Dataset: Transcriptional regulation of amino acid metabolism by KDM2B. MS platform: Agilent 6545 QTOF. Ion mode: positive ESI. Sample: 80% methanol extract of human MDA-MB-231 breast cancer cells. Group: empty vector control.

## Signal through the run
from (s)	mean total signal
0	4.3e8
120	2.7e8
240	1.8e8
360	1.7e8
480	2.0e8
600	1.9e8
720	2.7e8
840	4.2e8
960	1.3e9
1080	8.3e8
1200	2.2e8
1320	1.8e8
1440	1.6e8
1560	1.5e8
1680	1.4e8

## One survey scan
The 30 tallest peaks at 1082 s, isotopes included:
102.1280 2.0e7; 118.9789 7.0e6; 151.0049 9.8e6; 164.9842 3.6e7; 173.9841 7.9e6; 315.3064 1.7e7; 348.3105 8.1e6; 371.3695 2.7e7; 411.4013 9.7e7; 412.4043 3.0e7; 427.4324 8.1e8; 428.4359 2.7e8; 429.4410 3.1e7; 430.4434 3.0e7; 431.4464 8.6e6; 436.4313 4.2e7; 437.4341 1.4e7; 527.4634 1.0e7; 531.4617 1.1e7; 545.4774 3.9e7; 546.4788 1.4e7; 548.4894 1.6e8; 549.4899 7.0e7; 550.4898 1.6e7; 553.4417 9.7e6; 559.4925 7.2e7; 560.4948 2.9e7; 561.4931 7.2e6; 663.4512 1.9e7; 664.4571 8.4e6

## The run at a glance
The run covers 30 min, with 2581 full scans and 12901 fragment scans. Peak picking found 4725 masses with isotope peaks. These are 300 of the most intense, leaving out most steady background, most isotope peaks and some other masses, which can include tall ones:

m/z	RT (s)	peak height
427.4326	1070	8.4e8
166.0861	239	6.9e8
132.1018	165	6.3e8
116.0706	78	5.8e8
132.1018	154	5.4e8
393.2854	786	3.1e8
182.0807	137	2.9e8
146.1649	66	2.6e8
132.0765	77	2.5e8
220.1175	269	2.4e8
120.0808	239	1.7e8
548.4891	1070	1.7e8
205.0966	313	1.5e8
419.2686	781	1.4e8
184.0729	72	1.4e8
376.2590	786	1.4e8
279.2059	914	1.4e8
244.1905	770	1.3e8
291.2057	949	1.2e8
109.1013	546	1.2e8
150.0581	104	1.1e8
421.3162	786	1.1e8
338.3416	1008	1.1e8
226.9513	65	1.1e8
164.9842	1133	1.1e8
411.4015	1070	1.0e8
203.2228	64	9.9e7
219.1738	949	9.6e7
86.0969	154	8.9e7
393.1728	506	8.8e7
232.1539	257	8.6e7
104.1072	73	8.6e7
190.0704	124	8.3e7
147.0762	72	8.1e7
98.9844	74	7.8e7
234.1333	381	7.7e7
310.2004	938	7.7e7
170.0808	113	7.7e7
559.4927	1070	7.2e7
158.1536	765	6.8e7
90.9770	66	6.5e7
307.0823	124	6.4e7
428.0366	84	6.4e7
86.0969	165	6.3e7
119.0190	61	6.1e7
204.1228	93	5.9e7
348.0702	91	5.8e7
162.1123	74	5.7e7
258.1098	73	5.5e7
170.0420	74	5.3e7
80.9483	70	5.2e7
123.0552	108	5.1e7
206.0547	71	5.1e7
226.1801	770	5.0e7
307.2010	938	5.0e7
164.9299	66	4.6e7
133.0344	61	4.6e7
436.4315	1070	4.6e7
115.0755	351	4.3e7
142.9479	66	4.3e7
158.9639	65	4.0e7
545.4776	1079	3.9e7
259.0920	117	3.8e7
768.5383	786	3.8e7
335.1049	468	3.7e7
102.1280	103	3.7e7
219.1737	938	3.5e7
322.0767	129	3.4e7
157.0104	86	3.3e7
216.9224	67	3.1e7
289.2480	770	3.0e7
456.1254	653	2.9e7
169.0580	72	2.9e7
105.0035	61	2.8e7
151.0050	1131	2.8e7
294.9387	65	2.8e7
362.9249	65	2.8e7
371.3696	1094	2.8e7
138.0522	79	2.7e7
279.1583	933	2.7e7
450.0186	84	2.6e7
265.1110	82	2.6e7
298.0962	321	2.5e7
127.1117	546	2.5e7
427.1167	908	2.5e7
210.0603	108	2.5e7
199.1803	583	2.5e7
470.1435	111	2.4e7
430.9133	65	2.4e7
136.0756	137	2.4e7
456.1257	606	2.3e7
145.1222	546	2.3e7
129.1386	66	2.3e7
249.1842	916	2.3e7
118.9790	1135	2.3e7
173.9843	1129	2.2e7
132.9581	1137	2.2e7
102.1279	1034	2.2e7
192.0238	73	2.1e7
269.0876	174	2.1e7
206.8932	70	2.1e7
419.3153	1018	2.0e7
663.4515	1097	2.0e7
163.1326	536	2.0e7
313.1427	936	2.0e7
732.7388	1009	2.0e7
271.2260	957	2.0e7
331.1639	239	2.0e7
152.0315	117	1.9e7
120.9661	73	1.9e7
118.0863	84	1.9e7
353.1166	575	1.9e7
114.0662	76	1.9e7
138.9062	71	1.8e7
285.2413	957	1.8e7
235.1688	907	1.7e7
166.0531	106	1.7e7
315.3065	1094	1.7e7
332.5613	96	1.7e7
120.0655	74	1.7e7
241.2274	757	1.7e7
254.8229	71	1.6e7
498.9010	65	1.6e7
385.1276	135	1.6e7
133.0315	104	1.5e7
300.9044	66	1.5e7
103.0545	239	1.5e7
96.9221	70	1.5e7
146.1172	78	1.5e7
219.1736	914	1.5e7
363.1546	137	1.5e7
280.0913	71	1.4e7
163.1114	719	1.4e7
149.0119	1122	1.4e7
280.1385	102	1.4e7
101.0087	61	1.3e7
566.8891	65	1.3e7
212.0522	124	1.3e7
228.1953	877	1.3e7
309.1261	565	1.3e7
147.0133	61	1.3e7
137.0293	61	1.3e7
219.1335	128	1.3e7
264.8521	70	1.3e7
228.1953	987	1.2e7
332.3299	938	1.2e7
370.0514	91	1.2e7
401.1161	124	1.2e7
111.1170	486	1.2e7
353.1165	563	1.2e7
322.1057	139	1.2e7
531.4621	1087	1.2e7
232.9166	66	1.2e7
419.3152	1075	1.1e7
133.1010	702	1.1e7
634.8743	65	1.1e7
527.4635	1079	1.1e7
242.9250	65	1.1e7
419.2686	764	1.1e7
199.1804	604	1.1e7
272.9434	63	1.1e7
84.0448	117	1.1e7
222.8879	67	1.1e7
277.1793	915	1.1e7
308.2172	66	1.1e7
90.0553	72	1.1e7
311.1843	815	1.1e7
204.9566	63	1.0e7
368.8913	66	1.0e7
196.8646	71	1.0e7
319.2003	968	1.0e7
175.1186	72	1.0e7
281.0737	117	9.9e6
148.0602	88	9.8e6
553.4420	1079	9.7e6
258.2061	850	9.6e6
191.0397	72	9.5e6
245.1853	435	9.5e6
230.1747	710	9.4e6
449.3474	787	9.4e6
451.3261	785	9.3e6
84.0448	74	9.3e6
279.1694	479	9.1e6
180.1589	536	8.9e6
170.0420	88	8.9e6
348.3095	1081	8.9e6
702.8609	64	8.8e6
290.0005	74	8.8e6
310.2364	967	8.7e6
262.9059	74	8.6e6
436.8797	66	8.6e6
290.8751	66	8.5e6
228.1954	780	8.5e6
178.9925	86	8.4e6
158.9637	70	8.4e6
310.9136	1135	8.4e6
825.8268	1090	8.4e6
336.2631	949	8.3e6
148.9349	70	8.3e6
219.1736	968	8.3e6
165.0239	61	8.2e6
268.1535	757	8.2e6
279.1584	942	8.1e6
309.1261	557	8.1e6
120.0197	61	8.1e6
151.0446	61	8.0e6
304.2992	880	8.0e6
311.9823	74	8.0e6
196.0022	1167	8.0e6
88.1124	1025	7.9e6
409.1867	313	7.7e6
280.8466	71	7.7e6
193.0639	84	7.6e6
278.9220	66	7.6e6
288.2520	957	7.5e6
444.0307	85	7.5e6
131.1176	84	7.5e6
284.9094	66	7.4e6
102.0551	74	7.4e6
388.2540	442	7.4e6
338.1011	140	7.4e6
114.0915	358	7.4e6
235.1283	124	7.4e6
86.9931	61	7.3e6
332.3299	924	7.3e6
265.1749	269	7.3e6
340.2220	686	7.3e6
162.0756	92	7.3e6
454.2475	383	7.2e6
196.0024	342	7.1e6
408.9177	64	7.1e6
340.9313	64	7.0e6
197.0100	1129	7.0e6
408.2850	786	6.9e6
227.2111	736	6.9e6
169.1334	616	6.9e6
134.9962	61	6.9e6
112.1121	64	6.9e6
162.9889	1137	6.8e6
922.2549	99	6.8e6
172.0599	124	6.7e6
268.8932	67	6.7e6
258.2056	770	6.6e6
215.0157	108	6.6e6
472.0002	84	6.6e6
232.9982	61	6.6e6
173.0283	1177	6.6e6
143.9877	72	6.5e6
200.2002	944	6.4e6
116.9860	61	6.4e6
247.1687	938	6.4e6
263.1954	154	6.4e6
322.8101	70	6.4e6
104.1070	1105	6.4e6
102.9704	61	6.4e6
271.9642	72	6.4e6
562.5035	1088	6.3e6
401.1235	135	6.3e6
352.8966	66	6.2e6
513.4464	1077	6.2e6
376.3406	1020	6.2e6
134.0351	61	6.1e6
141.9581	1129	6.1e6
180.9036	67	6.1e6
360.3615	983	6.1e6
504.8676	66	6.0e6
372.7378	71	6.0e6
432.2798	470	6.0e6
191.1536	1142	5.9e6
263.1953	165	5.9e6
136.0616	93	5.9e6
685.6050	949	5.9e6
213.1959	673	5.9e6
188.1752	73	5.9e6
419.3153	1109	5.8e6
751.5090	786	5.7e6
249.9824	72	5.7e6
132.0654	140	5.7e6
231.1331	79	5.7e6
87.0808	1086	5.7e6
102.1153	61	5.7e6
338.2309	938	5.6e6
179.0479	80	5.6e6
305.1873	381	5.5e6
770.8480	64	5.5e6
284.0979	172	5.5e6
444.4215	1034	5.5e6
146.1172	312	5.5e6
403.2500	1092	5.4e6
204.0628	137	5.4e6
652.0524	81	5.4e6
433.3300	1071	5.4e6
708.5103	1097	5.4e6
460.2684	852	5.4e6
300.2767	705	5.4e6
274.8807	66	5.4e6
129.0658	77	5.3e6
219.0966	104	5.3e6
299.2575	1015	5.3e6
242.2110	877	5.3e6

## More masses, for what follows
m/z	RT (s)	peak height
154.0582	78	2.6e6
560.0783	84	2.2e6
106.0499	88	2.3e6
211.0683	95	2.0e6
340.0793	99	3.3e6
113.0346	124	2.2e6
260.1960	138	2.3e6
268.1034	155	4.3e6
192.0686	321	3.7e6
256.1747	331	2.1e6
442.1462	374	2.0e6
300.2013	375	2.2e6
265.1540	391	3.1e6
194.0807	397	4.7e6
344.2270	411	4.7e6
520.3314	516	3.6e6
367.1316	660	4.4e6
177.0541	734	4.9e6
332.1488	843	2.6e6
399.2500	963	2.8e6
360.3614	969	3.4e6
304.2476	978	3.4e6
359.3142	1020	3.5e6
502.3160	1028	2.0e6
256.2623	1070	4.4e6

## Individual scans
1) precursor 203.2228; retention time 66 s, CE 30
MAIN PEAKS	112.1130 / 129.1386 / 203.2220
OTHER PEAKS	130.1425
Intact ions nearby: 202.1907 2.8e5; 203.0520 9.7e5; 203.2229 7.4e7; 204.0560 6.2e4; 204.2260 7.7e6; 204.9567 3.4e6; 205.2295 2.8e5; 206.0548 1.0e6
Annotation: Level 2: Spermine | C10H26N4 | [M+H]+ | NCCCNCCCCNCCCN.
Annotated peaks:
  203.2220 = precursor
  129.1386 = C7H17N2+ (*CCCCNCCCN)

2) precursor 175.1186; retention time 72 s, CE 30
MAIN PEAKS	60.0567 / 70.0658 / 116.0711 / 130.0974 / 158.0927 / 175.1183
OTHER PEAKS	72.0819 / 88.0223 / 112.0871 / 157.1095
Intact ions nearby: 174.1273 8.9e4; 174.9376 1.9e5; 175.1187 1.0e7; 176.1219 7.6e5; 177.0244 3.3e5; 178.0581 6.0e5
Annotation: [M+H]+ of Arginine (C6H14N4O2); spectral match. N=C(N)NCCCC(N)C(=O)O.
Annotated peaks:
  175.1183 = precursor
  158.0927 = C6H12N3O2+ (loss of NH3)
  157.1095 = C6H13N4O+ (loss of H2O)
  130.0974 = C5H12N3O+ (loss of CH3NO)
  116.0711 = C5H10NO2+ (*CCCC(N)C(=O)O)
  112.0871 = C5H10N3+ (loss of CH5NO2)
  72.0819 = C4H10N+ (loss of C2H5N3O2)
  70.0658 = C4H8N+ (loss of C2H7N3O2)

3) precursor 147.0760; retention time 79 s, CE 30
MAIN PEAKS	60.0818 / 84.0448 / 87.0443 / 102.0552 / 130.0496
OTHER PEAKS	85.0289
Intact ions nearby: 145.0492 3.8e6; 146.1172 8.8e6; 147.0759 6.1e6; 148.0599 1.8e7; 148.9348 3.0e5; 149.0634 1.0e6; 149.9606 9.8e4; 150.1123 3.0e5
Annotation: Likely Glutamine, NC(=O)CCC(N)C(=O)O (C5H10N2O3, [M+H]+). Estimated probability 0.89. Class: Carboxylic acids and derivatives.
Possible structures for C5H10N2O3 [M+H]+ (probability):
  89% Glutamine, NC(=O)CCC(N)C(=O)O
  11% not listed
Annotated peaks:
  130.0496 = C5H8NO3+ (loss of NH3)
  102.0552 = C4H8NO2+ (loss of CH3NO)
  87.0443 = C4H7O2+ (loss of CH4N2O)
  85.0289 = C4H5O2+ (loss of CH6N2O)
  84.0448 = C4H6NO+ (loss of CH5NO2)
  60.0818 = C3H10N+ (loss of C2HNO3)

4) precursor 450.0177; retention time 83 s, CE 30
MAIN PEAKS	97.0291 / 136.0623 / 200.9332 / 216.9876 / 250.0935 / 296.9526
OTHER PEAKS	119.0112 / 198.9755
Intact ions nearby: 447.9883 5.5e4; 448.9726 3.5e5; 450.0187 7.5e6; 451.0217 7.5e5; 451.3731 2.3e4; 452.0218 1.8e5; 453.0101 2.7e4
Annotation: [M+Na]+, C10H15N5O10P2, Nc1ncnc2c1ncn2C1OC(COP(=O)(O)OP(=O)(O)O)C(O)C1O, Adenosine 5'-diphosphate [level 2].
Annotated peaks:
  216.9876 = C5H7NaO6P+
  198.9755 = C2H4N2O7P+
  136.0623 = C5H6N5+ protonated adenine
  97.0291 = C5H5O2+

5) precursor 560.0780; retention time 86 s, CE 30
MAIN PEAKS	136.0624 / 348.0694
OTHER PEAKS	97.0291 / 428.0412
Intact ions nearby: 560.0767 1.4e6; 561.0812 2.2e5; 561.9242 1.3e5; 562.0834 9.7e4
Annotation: [M+H]+ of C15H23N5O14P2: Adenosine 5'-diphosphoribose, Nc1ncnc2c1ncn2C1OC(COP(=O)(O)OP(=O)(O)OCC(O)C(O)C(O)C=O)C(O)C1O, or an isomer much like it. Estimated probability 1.00.
Possible structures for C15H23N5O14P2 [M+H]+ (probability):
  13% Adenosine 5'-diphosphoribose, Nc1ncnc2c1ncn2C1OC(COP(=O)(O)OP(=O)(O)OCC2OC(O)C(O)C2O)C(O)C1O
  87% not listed
Annotated peaks:
  136.0624 = C5H6N5+
  97.0291 = C5H5O2+

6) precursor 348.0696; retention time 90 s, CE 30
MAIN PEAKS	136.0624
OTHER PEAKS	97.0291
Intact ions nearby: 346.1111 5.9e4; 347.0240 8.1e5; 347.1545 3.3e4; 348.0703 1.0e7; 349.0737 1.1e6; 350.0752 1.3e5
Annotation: Likely adenosine 5'-monophosphate, Nc1ncnc2c1ncn2C1OC(COP(=O)(O)O)C(O)C1O (C10H14N5O7P, [M+H]+). Estimated probability 0.79.
Possible structures for C10H14N5O7P [M+H]+ (probability):
  79% adenosine 5'-monophosphate, Nc1ncnc2c1ncn2C1OC(COP(=O)(O)O)C(O)C1O
  5% 2'-Adenylic acid, Nc1ncnc2c1ncn2C1OC(CO)C(O)C1OP(=O)(O)O
  4% 3'-AMP, Nc1ncnc2c1ncn2C1OC(CO)C(OP(=O)(O)O)C1O
  3% 7-(5-O-phosphono-ribofuranosyl)-7H-purin-2-amine, N=c1nc2ncn(C3OC(COP(=O)(O)O)C(O)C3O)c2c[nH]1
  9% not listed
Annotated peaks:
  136.0624 = C5H6N5+ protonated adenine
  97.0291 = C5H5O2+

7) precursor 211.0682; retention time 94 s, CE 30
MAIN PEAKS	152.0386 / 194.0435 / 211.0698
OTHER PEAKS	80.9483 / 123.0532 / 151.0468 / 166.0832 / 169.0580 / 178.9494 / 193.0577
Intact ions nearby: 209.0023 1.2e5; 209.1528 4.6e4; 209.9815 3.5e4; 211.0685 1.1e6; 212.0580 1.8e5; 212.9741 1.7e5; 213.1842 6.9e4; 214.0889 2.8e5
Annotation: Aceglutamide, CC(=O)NC(CCC(N)=O)C(=O)O; C7H12N2O4, [M+Na]+. No standard was run. Estimated probability 0.92.
Possible structures for C7H12N2O4 [M+Na]+ (probability):
  92% Aceglutamide, CC(=O)NC(CCC(N)=O)C(=O)O
  8% not listed
Annotated peaks:
  211.0698 = precursor
  194.0435 = C7H9NNaO4+ (loss of NH3)
  169.0580 = C5H10N2NaO3+ (loss of C2H2O)
  123.0532 = C4H8N2NaO+ (loss of C3H4O3)

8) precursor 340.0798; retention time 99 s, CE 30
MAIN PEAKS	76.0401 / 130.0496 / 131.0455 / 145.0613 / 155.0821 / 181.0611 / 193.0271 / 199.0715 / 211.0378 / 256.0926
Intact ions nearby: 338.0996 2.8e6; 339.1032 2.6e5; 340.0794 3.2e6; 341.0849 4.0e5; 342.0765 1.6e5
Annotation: Likely NC(CCC(=O)NC(CS(=O)O)C(=O)NCC(=O)O)C(=O)O or a close isomer (C10H17N3O8S, [M+H]+). Estimated probability 0.74.
Annotated peaks:
  199.0715 = C8H11N2O4+ (loss of C2H7NO4S)
  181.0611 = C8H9N2O3+
  155.0821 = C7H11N2O2+ (loss of C3H7NO6S)
  145.0613 = C5H9N2O3+ (loss of C5H9NO5S)
  131.0455 = C4H7N2O3+
  130.0496 = C5H8NO3+
  76.0401 = C2H6NO2+

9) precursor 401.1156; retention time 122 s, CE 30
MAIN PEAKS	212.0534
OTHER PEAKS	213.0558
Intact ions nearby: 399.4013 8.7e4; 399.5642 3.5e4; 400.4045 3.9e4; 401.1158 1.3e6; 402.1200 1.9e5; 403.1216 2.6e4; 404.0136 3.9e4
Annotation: Tentatively N-acetyl-dl-glutamic acid, CC(=O)NC(CCC(=O)O)C(=O)O or a related isomer (C7H11NO5, [2M+Na]+). Estimated probability 0.55. Class: Carboxylic acids and derivatives. Another ion of the same compound would help confirm this.
Annotated peaks:
  212.0534 = C7H11NNaO5+ (loss of C7H11NO5)

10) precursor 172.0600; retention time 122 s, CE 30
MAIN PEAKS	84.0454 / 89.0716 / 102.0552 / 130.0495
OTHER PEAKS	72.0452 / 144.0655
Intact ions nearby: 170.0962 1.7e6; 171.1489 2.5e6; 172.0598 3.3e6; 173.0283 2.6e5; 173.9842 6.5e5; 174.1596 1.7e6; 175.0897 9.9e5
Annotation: Comes out with scan 9, and together they fit one molecule, C7H11NO5, as [2M+Na]+ there and [M+H-H2O]+ here. Likely N-acetyl-dl-glutamic acid, CC(=O)NC(CCC(=O)O)C(=O)O (C7H11NO5, [M+H-H2O]+). Estimated probability 0.81. Class: Carboxylic acids and derivatives. Another ion of the same compound would help confirm this.
Annotated peaks:
  130.0495 = C5H8NO3+ (loss of C2H2O)
  102.0552 = C4H8NO2+ (loss of C3H2O2)
  84.0454 = C4H6NO+ (loss of C3H4O3)
  72.0452 = C3H6NO+ (loss of C4H4O3)

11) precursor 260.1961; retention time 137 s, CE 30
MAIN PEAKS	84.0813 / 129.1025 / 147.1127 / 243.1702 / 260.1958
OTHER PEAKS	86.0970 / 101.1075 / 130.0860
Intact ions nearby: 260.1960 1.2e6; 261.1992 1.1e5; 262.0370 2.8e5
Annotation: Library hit: H-Lys-Leu-OH; C12H25N3O3; [M+H]+; CC(C)CC(NC(=O)C(N)CCCCN)C(=O)O. Could also be Lysyl-Isoleucine (CCC(C)C(NC(=O)C(N)CCCCN)C(=O)O).
Annotated peaks:
  260.1958 = precursor
  147.1127 = C6H15N2O2+ (loss of C6H11NO)
  130.0860 = C6H12NO2+ (loss of C6H14N2O)
  129.1025 = C6H13N2O+ (loss of C6H13NO2)
  101.1075 = C5H13N2+ (loss of C7H13NO3)
  86.0970 = C5H12N+ (loss of C7H14N2O3)
  84.0813 = C5H10N+ (loss of C7H16N2O3)

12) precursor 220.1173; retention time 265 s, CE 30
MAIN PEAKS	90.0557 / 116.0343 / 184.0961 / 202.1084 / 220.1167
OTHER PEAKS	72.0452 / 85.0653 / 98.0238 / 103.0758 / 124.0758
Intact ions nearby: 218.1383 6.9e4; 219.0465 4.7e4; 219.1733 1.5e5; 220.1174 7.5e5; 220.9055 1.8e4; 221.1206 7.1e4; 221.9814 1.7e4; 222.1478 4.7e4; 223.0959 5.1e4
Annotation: [M+H]+ of pantothenic acid (C9H17NO5); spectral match. CC(C)(CO)C(O)C(=O)NCCC(=O)O.
Annotated peaks:
  220.1167 = precursor
  202.1084 = C9H16NO4+ (loss of H2O)
  124.0758 = C7H10NO+
  116.0343 = C4H6NO3+ (*C(=O)NCCC(=O)O)
  103.0758 = C5H11O2+ (*C(O)C(C)(C)CO)
  98.0238 = C4H4NO2+
  90.0557 = C3H8NO2+ (loss of C6H10O3)
  85.0653 = C5H9O+ (loss of C4H9NO4)
  72.0452 = C3H6NO+ (loss of C6H12O4)

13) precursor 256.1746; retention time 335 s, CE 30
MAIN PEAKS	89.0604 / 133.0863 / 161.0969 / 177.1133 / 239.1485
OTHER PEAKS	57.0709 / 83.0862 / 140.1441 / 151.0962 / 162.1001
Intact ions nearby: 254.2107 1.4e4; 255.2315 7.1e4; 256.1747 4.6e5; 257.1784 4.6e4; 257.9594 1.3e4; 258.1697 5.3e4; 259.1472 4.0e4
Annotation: Tentatively pentaethylene glycol, OCCOCCOCCOCCOCCO (C10H22O6, [M+NH4]+). Estimated probability 0.66.
Possible structures for C10H22O6 [M+NH4]+ (probability):
  66% pentaethylene glycol, OCCOCCOCCOCCOCCO
  34% not listed
Annotated peaks:
  177.1133 = C8H17O4+
  151.0962 = C6H15O4+ (loss of C4H11NO2)
  133.0863 = C6H13O3+
  89.0604 = C4H9O2+
  83.0862 = C6H11+
  57.0709 = C4H9+

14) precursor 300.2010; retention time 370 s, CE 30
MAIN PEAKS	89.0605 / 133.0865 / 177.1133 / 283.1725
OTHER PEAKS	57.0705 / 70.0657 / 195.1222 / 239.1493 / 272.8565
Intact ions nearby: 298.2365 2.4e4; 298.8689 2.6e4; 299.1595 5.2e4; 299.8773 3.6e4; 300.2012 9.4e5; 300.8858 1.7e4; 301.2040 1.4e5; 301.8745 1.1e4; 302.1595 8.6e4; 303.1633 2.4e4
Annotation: Hexaethylene glycol, OCCOCCOCCOCCOCCOCCO; C12H26O7, [M+NH4]+. No standard was run. Estimated probability 0.92.
Possible structures for C12H26O7 [M+NH4]+ (probability):
  92% Hexaethylene glycol, OCCOCCOCCOCCOCCOCCO
  8% not listed
Annotated peaks:
  133.0865 = C6H13O3+ (*CCOCCOCCO)
  89.0605 = C4H9O2+ (*CCOCCO)

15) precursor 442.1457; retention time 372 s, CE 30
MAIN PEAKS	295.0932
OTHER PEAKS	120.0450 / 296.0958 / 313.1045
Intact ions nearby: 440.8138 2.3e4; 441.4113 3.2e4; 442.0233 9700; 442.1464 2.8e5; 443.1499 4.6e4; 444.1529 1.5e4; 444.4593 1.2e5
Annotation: [M+H]+, C19H19N7O6, Nc1nc(=O)c2nc(CNc3ccc(C(=O)NC(CCC(=O)O)C(=O)O)cc3)cnc2[nH]1, folic acid [level 2].
Annotated peaks:
  313.1045 = C14H13N6O3+ (loss of C5H7NO3)
  295.0932 = C13H15N2O6+ (loss of C6H5N5)
  120.0450 = C7H6NO+

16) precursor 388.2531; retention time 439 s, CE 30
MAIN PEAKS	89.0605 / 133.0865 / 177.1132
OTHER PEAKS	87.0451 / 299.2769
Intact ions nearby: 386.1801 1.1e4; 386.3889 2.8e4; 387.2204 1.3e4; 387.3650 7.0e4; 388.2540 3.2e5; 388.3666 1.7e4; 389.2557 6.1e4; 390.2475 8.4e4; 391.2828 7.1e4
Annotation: Likely Octaethylene glycol, OCCOCCOCCOCCOCCOCCOCCOCCO (C16H34O9, [M+NH4]+). Estimated probability 0.90.
Possible structures for C16H34O9 [M+NH4]+ (probability):
  90% Octaethylene glycol, OCCOCCOCCOCCOCCOCCOCCOCCO
  10% not listed
Annotated peaks:
  177.1132 = C8H17O4+ (*CCOCCOCCOCCO)
  133.0865 = C6H13O3+ (*CCOCCOCCO)
  89.0605 = C4H9O2+ (*CCOCCO)

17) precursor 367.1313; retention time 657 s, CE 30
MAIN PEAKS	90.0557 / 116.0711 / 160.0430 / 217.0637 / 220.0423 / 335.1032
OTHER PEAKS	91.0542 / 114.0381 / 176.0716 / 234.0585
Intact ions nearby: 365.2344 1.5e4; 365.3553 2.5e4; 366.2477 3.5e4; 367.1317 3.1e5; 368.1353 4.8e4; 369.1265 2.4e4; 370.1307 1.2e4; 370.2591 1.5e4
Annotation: Likely COC(=O)C(NC(=O)Cc1ccccc1)C1NC(C(=O)O)C(C)(C)S1 (C17H22N2O5S, [M+H]+). Estimated probability 0.72.
Possible structures for C17H22N2O5S [M+H]+ (probability):
  72% COC(=O)C(NC(=O)Cc1ccccc1)C1NC(C(=O)O)C(C)(C)S1
  28% not listed
Annotated peaks:
  234.0585 = C12H12NO2S+ (loss of C5H11NO3)
  176.0716 = C10H10NO2+ (loss of C7H13NO3S)
  160.0430 = C6H10NO2S+ (*C1NC(C(=O)O)C(C)(C)S1)
  116.0711 = C5H10NO2+
  114.0381 = C5H8NS+
  91.0542 = C7H7+ benzyl/tropylium
  90.0557 = C3H8NO2+

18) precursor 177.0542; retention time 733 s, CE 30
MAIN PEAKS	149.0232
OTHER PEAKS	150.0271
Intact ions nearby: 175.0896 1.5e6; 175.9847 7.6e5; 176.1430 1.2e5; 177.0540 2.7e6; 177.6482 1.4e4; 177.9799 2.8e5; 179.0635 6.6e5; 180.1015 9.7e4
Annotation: Likely Monoethyl phthalate, CCOC(=O)c1ccccc1C(=O)O (C10H10O4, [M+H-H2O]+). Estimated probability 0.74.
Possible structures for C10H10O4 [M+H-H2O]+ (probability):
  74% Monoethyl phthalate, CCOC(=O)c1ccccc1C(=O)O
  26% not listed
Annotated peaks:
  149.0232 = C8H5O3+ (loss of C2H4)

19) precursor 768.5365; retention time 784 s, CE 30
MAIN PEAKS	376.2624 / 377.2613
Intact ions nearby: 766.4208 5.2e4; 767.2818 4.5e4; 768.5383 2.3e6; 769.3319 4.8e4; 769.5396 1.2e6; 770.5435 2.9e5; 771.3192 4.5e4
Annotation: Likely CC(C)(C)C(=O)Nc1cc(NC(=O)C(C)(C)C)cc(NC(=O)C(C)(C)C)c1 (C21H33N3O3, [2M+NH4]+). Another ion of the same compound would help confirm this. Estimated probability 0.70.
Annotated peaks:
  377.2613 = C25H33N2O+

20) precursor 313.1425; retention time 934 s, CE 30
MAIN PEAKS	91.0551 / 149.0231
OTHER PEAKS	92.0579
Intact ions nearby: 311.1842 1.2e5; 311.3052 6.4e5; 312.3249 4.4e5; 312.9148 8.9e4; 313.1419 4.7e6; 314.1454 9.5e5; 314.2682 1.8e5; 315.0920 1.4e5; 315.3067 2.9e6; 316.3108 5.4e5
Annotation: Likely Benzyl butyl phthalate, CCCCOC(=O)c1ccccc1C(=O)OCc1ccccc1 or a close isomer (C19H20O4, [M+H]+). Estimated probability 0.81.
Annotated peaks:
  149.0231 = C8H5O3+ (loss of C11H16O)
  91.0551 = C7H7+

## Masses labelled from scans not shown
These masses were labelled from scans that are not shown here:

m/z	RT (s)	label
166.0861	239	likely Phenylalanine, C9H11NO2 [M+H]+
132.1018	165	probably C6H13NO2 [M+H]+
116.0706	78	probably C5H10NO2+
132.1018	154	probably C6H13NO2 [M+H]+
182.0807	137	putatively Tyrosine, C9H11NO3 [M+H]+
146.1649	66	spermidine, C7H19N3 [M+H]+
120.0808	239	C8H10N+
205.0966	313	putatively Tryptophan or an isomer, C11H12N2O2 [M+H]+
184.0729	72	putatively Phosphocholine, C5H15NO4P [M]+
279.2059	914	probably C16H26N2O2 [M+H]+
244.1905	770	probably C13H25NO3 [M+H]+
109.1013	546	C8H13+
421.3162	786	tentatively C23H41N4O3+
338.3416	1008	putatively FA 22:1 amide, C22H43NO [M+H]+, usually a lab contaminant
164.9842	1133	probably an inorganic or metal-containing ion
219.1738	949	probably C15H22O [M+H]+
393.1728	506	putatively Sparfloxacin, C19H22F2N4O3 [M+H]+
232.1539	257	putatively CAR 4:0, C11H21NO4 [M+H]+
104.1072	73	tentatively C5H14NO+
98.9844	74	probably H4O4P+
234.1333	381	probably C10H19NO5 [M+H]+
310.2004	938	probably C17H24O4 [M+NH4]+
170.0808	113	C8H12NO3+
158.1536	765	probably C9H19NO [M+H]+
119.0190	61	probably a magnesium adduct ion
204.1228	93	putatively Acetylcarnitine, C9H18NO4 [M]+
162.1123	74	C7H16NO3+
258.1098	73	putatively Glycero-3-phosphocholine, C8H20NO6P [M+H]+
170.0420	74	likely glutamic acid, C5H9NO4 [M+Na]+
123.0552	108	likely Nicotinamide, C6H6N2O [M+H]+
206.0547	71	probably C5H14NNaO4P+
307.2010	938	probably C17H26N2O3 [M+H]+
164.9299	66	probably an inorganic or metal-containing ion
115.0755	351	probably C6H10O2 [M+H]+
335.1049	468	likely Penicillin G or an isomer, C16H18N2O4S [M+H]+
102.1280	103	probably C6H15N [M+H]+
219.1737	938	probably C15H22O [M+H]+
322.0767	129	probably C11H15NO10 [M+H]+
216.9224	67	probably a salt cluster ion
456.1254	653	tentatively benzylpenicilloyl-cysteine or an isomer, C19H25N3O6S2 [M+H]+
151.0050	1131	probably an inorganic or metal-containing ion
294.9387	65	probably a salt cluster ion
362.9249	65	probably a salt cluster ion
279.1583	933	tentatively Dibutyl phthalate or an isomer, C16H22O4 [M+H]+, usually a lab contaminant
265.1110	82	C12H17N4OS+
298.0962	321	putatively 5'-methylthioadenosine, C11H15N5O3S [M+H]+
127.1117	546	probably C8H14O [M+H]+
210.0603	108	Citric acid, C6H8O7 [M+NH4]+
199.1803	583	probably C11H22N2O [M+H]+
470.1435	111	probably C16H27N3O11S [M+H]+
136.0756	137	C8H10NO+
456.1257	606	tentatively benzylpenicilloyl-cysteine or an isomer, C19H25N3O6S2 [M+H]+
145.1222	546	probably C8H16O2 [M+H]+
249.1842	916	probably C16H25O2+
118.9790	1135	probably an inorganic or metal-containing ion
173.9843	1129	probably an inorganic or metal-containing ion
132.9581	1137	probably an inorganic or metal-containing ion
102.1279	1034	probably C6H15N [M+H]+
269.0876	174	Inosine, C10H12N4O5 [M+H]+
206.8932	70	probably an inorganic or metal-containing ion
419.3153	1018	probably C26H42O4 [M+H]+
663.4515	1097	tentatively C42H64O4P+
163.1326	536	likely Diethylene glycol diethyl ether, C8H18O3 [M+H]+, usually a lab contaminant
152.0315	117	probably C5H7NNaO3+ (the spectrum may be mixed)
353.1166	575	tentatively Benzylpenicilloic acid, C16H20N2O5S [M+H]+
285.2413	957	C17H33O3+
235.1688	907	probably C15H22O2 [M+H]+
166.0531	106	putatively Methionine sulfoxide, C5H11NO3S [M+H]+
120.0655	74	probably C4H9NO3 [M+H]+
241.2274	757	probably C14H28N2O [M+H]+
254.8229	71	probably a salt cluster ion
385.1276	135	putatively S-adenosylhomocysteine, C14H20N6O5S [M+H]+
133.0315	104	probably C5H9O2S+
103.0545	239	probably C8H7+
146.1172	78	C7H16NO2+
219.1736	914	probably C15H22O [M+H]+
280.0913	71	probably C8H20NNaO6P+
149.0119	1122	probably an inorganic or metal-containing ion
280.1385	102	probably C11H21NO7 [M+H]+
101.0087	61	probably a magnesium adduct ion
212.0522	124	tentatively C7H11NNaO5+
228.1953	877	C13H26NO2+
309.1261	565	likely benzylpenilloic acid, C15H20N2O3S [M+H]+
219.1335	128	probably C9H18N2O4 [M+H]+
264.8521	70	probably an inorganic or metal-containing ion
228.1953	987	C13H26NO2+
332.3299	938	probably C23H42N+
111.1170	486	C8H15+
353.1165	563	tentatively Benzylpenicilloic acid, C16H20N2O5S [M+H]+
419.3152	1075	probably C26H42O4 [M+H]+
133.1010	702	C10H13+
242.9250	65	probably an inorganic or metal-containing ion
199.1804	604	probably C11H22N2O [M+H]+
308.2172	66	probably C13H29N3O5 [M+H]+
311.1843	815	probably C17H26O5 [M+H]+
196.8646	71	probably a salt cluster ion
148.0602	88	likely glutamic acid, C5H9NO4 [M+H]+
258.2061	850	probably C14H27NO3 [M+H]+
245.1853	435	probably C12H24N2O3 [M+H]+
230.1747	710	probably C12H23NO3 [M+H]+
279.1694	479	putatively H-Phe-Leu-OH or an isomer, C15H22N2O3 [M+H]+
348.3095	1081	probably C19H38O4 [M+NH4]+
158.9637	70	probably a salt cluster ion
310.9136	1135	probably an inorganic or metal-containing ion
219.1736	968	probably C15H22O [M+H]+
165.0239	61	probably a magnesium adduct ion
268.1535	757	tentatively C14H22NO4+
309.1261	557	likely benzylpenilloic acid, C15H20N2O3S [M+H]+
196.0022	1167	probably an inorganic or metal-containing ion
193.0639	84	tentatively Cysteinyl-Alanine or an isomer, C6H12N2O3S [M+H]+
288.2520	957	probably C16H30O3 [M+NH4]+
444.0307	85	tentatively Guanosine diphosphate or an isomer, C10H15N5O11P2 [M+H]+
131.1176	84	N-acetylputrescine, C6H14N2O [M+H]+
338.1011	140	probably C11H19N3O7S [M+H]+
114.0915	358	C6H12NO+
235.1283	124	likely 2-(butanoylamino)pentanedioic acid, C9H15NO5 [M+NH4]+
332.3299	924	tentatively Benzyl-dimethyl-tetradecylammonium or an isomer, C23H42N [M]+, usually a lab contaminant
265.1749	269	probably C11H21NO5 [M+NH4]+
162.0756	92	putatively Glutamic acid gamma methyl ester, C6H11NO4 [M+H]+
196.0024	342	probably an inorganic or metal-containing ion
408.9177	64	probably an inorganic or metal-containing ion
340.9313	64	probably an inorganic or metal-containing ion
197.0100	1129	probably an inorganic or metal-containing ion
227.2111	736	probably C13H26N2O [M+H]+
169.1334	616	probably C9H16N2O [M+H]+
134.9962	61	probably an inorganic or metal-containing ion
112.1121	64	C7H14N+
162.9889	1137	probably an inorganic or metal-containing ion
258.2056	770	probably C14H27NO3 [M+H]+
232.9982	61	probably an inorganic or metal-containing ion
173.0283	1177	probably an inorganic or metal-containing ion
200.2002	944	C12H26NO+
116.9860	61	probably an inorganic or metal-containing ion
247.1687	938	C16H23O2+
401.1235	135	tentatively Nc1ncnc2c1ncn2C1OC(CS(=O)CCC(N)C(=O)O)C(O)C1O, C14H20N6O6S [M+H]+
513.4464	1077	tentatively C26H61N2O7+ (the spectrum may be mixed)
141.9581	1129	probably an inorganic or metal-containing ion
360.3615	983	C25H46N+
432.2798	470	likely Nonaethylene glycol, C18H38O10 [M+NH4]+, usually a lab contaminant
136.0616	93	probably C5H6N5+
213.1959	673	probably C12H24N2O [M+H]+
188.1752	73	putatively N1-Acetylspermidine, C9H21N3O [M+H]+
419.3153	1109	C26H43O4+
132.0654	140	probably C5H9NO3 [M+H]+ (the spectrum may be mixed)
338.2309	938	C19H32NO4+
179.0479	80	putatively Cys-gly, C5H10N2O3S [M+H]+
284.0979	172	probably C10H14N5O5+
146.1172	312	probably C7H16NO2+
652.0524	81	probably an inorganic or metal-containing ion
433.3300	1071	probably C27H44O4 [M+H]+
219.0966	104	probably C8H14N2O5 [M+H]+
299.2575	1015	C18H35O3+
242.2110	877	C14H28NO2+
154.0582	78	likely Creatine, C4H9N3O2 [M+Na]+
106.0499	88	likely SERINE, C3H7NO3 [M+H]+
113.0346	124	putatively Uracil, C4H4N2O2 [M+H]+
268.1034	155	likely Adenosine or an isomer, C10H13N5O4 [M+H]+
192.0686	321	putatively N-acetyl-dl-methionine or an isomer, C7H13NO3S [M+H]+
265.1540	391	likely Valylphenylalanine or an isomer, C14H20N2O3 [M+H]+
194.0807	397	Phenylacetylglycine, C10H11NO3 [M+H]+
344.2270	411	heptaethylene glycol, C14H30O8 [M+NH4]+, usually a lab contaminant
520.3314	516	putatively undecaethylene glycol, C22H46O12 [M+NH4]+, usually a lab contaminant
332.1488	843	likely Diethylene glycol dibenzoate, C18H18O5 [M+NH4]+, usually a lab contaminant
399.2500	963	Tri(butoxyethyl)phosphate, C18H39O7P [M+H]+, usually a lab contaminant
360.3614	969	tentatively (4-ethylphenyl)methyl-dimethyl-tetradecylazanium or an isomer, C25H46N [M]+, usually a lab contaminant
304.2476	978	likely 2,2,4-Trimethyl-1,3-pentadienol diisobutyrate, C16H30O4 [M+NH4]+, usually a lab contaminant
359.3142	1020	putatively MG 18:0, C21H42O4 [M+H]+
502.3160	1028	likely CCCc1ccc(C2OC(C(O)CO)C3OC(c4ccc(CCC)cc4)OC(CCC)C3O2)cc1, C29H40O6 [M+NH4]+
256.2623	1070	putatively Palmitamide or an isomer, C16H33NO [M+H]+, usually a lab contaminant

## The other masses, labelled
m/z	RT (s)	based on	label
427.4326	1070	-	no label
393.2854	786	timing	probably [M+NH4]+ of the molecule that gives 768.5383 (C21H33N3O3), usually a lab contaminant
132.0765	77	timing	probably [M+H]+ of the molecule that gives 154.0582 (likely Creatine)
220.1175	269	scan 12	putatively pantothenic acid, C9H17NO5 [M+H]+
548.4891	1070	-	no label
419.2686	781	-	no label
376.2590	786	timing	probably [M+H]+ of the molecule that gives 768.5383 (C21H33N3O3), usually a lab contaminant
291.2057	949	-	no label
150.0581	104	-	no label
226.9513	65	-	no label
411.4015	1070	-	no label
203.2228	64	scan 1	putatively Spermine, C10H26N4 [M+H]+
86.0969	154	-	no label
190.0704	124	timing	probably [M+H]+ of the molecule that gives 172.0599 (likely N-acetyl-dl-glutamic acid)
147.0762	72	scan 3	likely Glutamine, C5H10N2O3 [M+H]+
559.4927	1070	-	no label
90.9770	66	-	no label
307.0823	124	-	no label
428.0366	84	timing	probably [M+H]+ of the molecule that gives 450.0186 (putatively Adenosine 5'-diphosphate)
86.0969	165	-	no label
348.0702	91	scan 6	likely adenosine 5'-monophosphate, C10H14N5O7P [M+H]+
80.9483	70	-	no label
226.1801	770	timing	probably [M+H-H2O]+ of the molecule that gives 244.1905 (C13H25NO3)
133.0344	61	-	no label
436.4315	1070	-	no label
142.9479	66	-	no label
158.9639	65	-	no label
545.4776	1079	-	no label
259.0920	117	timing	probably [2M+H]+ of the molecule that gives 152.0315 (C5H7NO3)
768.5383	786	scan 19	likely CC(C)(C)C(=O)Nc1cc(NC(=O)C(C)(C)C)cc(NC(=O)C(C)(C)C)c1, C21H33N3O3 [2M+NH4]+, usually a lab contaminant
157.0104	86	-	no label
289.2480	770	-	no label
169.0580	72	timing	probably [M+Na]+ of the molecule that gives 147.0762 (likely Glutamine)
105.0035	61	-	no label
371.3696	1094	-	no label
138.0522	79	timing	probably [M+Na]+ of the molecule that gives 116.0706 (C5H9NO2)
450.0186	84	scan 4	putatively Adenosine 5'-diphosphate, C10H15N5O10P2 [M+Na]+
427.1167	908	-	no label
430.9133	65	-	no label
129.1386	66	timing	probably [M+H-NH3]+ of the molecule that gives 146.1649 (spermidine)
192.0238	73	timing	probably [M+2Na-H]+ of the molecule that gives 170.0420 (likely glutamic acid)
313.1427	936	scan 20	likely Benzyl butyl phthalate or an isomer, C19H20O4 [M+H]+, usually a lab contaminant
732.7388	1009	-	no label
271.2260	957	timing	probably [M+H]+ of the molecule that gives 288.2520 (C16H30O3)
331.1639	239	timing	probably [2M+H]+ of the molecule that gives 166.0861 (likely Phenylalanine)
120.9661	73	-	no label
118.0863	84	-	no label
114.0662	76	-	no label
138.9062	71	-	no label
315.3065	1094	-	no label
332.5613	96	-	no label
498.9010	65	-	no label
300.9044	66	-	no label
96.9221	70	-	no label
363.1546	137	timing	probably [2M+H]+ of the molecule that gives 182.0807 (putatively Tyrosine)
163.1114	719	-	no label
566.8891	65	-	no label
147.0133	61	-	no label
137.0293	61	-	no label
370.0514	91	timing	probably [M+Na]+ of the molecule that gives 348.0702 (likely adenosine 5'-monophosphate)
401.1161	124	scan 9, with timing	probably [2M+Na]+ of the molecule that gives 172.0599 (likely N-acetyl-dl-glutamic acid)
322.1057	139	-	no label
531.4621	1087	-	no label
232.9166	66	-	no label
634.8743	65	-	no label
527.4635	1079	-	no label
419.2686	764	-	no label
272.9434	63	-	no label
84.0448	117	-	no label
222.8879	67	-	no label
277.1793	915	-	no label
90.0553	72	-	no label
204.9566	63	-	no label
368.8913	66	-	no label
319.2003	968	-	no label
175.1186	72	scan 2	putatively Arginine, C6H14N4O2 [M+H]+
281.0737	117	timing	probably [2M+Na]+ of the molecule that gives 152.0315 (C5H7NO3)
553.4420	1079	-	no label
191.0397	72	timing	probably [M+2Na-H]+ of the molecule that gives 147.0762 (likely Glutamine)
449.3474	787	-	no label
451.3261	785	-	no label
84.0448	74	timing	probably [M+H-2H2O]+ of the molecule that gives 120.0655 (C4H9NO3)
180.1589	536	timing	probably [M+NH4]+ of the molecule that gives 163.1326 (likely Diethylene glycol diethyl ether), usually a lab contaminant
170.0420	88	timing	probably [M+Na]+ of the molecule that gives 148.0602 (likely glutamic acid)
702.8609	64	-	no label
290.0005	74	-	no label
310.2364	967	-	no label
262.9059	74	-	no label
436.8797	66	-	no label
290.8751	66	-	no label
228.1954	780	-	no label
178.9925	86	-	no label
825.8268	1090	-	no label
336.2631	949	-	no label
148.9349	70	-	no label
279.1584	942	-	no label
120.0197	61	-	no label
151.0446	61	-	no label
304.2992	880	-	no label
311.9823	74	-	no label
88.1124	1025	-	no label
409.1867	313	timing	probably [2M+H]+ of the molecule that gives 205.0966 (putatively Tryptophan or an isomer)
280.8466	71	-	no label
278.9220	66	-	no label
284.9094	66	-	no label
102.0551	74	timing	probably [M+H-H2O]+ of the molecule that gives 120.0655 (C4H9NO3)
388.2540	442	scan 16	likely Octaethylene glycol, C16H34O9 [M+NH4]+, usually a lab contaminant
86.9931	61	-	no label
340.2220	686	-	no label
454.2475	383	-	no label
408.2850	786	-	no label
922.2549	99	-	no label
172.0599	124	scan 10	likely N-acetyl-dl-glutamic acid, C7H11NO5 [M+H-H2O]+
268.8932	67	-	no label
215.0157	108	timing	probably [M+Na]+ of the molecule that gives 210.0603 (Citric acid)
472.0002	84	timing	probably [M+2Na-H]+ of the molecule that gives 450.0186 (putatively Adenosine 5'-diphosphate)
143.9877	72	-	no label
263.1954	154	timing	probably [2M+H]+ of the molecule that gives 132.1018 (C6H13NO2)
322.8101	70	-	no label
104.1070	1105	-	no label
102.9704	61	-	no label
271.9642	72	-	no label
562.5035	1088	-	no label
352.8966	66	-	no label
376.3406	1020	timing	probably [M+NH4]+ of the molecule that gives 359.3142 (putatively MG 18:0)
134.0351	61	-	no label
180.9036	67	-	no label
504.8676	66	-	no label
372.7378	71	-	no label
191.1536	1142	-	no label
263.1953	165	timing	probably [2M+H]+ of the molecule that gives 132.1018 (C6H13NO2)
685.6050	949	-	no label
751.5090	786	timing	probably [2M+H]+ of the molecule that gives 768.5383 (C21H33N3O3), usually a lab contaminant
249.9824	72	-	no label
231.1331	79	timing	probably [2M+H]+ of the molecule that gives 116.0706 (C5H9NO2)
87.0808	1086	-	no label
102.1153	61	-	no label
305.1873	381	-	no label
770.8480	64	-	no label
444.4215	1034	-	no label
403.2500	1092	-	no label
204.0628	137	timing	probably [M+Na]+ of the molecule that gives 182.0807 (putatively Tyrosine)
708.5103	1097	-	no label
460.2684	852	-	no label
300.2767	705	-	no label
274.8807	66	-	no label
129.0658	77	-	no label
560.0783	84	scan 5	Adenosine 5'-diphosphoribose or an isomer, C15H23N5O14P2 [M+H]+
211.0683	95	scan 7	Aceglutamide, C7H12N2O4 [M+Na]+
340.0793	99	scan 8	likely NC(CCC(=O)NC(CS(=O)O)C(=O)NCC(=O)O)C(=O)O or an isomer, C10H17N3O8S [M+H]+
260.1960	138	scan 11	putatively H-Lys-Leu-OH or an isomer, C12H25N3O3 [M+H]+
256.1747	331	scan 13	tentatively pentaethylene glycol, C10H22O6 [M+NH4]+, usually a lab contaminant
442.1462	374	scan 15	putatively folic acid, C19H19N7O6 [M+H]+
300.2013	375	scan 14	Hexaethylene glycol, C12H26O7 [M+NH4]+, usually a lab contaminant
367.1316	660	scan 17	likely COC(=O)C(NC(=O)Cc1ccccc1)C1NC(C(=O)O)C(C)(C)S1, C17H22N2O5S [M+H]+
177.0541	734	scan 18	likely Monoethyl phthalate, C10H10O4 [M+H-H2O]+, usually a lab contaminant

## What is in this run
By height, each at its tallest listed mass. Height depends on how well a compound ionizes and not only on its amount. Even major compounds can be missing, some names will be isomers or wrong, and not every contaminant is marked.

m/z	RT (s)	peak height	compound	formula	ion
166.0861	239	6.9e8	likely Phenylalanine	C9H11NO2	[M+H]+
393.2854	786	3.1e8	likely CC(C)(C)C(=O)Nc1cc(NC(=O)C(C)(C)C)cc(NC(=O)C(C)(C)C)c1, usually a lab contaminant	C21H33N3O3	probably [M+NH4]+
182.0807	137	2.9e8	putatively Tyrosine	C9H11NO3	[M+H]+
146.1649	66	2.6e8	spermidine	C7H19N3	[M+H]+
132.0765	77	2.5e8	likely Creatine	C4H9N3O2	probably [M+H]+
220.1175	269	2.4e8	putatively pantothenic acid	C9H17NO5	[M+H]+
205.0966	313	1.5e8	putatively Tryptophan or an isomer	C11H12N2O2	[M+H]+
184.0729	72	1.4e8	putatively Phosphocholine	C5H15NO4P	[M]+
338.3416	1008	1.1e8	putatively FA 22:1 amide, usually a lab contaminant	C22H43NO	[M+H]+
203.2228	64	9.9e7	putatively Spermine	C10H26N4	[M+H]+
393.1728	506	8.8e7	putatively Sparfloxacin	C19H22F2N4O3	[M+H]+
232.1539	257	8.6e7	putatively CAR 4:0	C11H21NO4	[M+H]+
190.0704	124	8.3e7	likely N-acetyl-dl-glutamic acid	C7H11NO5	probably [M+H]+
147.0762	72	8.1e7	likely Glutamine	C5H10N2O3	[M+H]+
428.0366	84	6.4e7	putatively Adenosine 5'-diphosphate	C10H15N5O10P2	probably [M+H]+
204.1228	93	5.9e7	putatively Acetylcarnitine	C9H18NO4	[M]+
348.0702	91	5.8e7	likely adenosine 5'-monophosphate	C10H14N5O7P	[M+H]+
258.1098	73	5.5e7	putatively Glycero-3-phosphocholine	C8H20NO6P	[M+H]+
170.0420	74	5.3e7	likely glutamic acid	C5H9NO4	[M+Na]+
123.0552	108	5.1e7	likely Nicotinamide	C6H6N2O	[M+H]+
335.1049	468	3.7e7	likely Penicillin G or an isomer	C16H18N2O4S	[M+H]+
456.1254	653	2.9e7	tentatively benzylpenicilloyl-cysteine or an isomer	C19H25N3O6S2	[M+H]+
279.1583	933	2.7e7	tentatively Dibutyl phthalate or an isomer, usually a lab contaminant	C16H22O4	[M+H]+
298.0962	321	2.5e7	putatively 5'-methylthioadenosine	C11H15N5O3S	[M+H]+
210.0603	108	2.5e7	Citric acid	C6H8O7	[M+NH4]+
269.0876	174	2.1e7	Inosine	C10H12N4O5	[M+H]+
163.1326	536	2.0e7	likely Diethylene glycol diethyl ether, usually a lab contaminant	C8H18O3	[M+H]+
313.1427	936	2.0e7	likely Benzyl butyl phthalate or an isomer, usually a lab contaminant	C19H20O4	[M+H]+
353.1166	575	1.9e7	tentatively Benzylpenicilloic acid	C16H20N2O5S	[M+H]+
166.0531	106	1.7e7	putatively Methionine sulfoxide	C5H11NO3S	[M+H]+
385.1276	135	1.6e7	putatively S-adenosylhomocysteine	C14H20N6O5S	[M+H]+
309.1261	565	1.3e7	likely benzylpenilloic acid	C15H20N2O3S	[M+H]+
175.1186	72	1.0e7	putatively Arginine	C6H14N4O2	[M+H]+
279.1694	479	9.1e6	putatively H-Phe-Leu-OH or an isomer	C15H22N2O3	[M+H]+
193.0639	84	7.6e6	tentatively Cysteinyl-Alanine or an isomer	C6H12N2O3S	[M+H]+
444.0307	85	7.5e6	tentatively Guanosine diphosphate or an isomer	C10H15N5O11P2	[M+H]+
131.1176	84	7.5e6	N-acetylputrescine	C6H14N2O	[M+H]+
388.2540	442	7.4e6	likely Octaethylene glycol, usually a lab contaminant	C16H34O9	[M+NH4]+
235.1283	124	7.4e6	likely 2-(butanoylamino)pentanedioic acid	C9H15NO5	[M+NH4]+
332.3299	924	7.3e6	tentatively Benzyl-dimethyl-tetradecylammonium or an isomer, usually a lab contaminant	C23H42N	[M]+
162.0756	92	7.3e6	putatively Glutamic acid gamma methyl ester	C6H11NO4	[M+H]+
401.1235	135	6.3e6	tentatively Nc1ncnc2c1ncn2C1OC(CS(=O)CCC(N)C(=O)O)C(O)C1O	C14H20N6O6S	[M+H]+
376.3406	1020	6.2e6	putatively MG 18:0	C21H42O4	probably [M+NH4]+
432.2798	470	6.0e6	likely Nonaethylene glycol, usually a lab contaminant	C18H38O10	[M+NH4]+
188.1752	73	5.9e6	putatively N1-Acetylspermidine	C9H21N3O	[M+H]+
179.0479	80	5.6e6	putatively Cys-gly	C5H10N2O3S	[M+H]+
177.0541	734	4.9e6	likely Monoethyl phthalate, usually a lab contaminant	C10H10O4	[M+H-H2O]+
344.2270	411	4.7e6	heptaethylene glycol, usually a lab contaminant	C14H30O8	[M+NH4]+
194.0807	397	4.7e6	Phenylacetylglycine	C10H11NO3	[M+H]+
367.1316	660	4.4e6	likely COC(=O)C(NC(=O)Cc1ccccc1)C1NC(C(=O)O)C(C)(C)S1	C17H22N2O5S	[M+H]+
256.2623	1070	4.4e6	putatively Palmitamide or an isomer, usually a lab contaminant	C16H33NO	[M+H]+
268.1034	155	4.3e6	likely Adenosine or an isomer	C10H13N5O4	[M+H]+
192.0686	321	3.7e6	putatively N-acetyl-dl-methionine or an isomer	C7H13NO3S	[M+H]+
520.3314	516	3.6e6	putatively undecaethylene glycol, usually a lab contaminant	C22H46O12	[M+NH4]+
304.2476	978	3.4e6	likely 2,2,4-Trimethyl-1,3-pentadienol diisobutyrate, usually a lab contaminant	C16H30O4	[M+NH4]+
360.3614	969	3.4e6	tentatively (4-ethylphenyl)methyl-dimethyl-tetradecylazanium or an isomer, usually a lab contaminant	C25H46N	[M]+
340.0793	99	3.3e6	likely NC(CCC(=O)NC(CS(=O)O)C(=O)NCC(=O)O)C(=O)O or an isomer	C10H17N3O8S	[M+H]+
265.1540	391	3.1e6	likely Valylphenylalanine or an isomer	C14H20N2O3	[M+H]+
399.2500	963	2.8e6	Tri(butoxyethyl)phosphate, usually a lab contaminant	C18H39O7P	[M+H]+
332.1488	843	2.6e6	likely Diethylene glycol dibenzoate, usually a lab contaminant	C18H18O5	[M+NH4]+
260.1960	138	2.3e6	putatively H-Lys-Leu-OH or an isomer	C12H25N3O3	[M+H]+
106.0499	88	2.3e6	likely SERINE	C3H7NO3	[M+H]+
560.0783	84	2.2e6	Adenosine 5'-diphosphoribose or an isomer	C15H23N5O14P2	[M+H]+
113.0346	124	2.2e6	putatively Uracil	C4H4N2O2	[M+H]+
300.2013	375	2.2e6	Hexaethylene glycol, usually a lab contaminant	C12H26O7	[M+NH4]+
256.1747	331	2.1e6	tentatively pentaethylene glycol, usually a lab contaminant	C10H22O6	[M+NH4]+
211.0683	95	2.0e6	Aceglutamide	C7H12N2O4	[M+Na]+
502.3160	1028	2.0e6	likely CCCc1ccc(C2OC(C(O)CO)C3OC(c4ccc(CCC)cc4)OC(CCC)C3O2)cc1	C29H40O6	[M+NH4]+
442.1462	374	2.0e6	putatively folic acid	C19H19N7O6	[M+H]+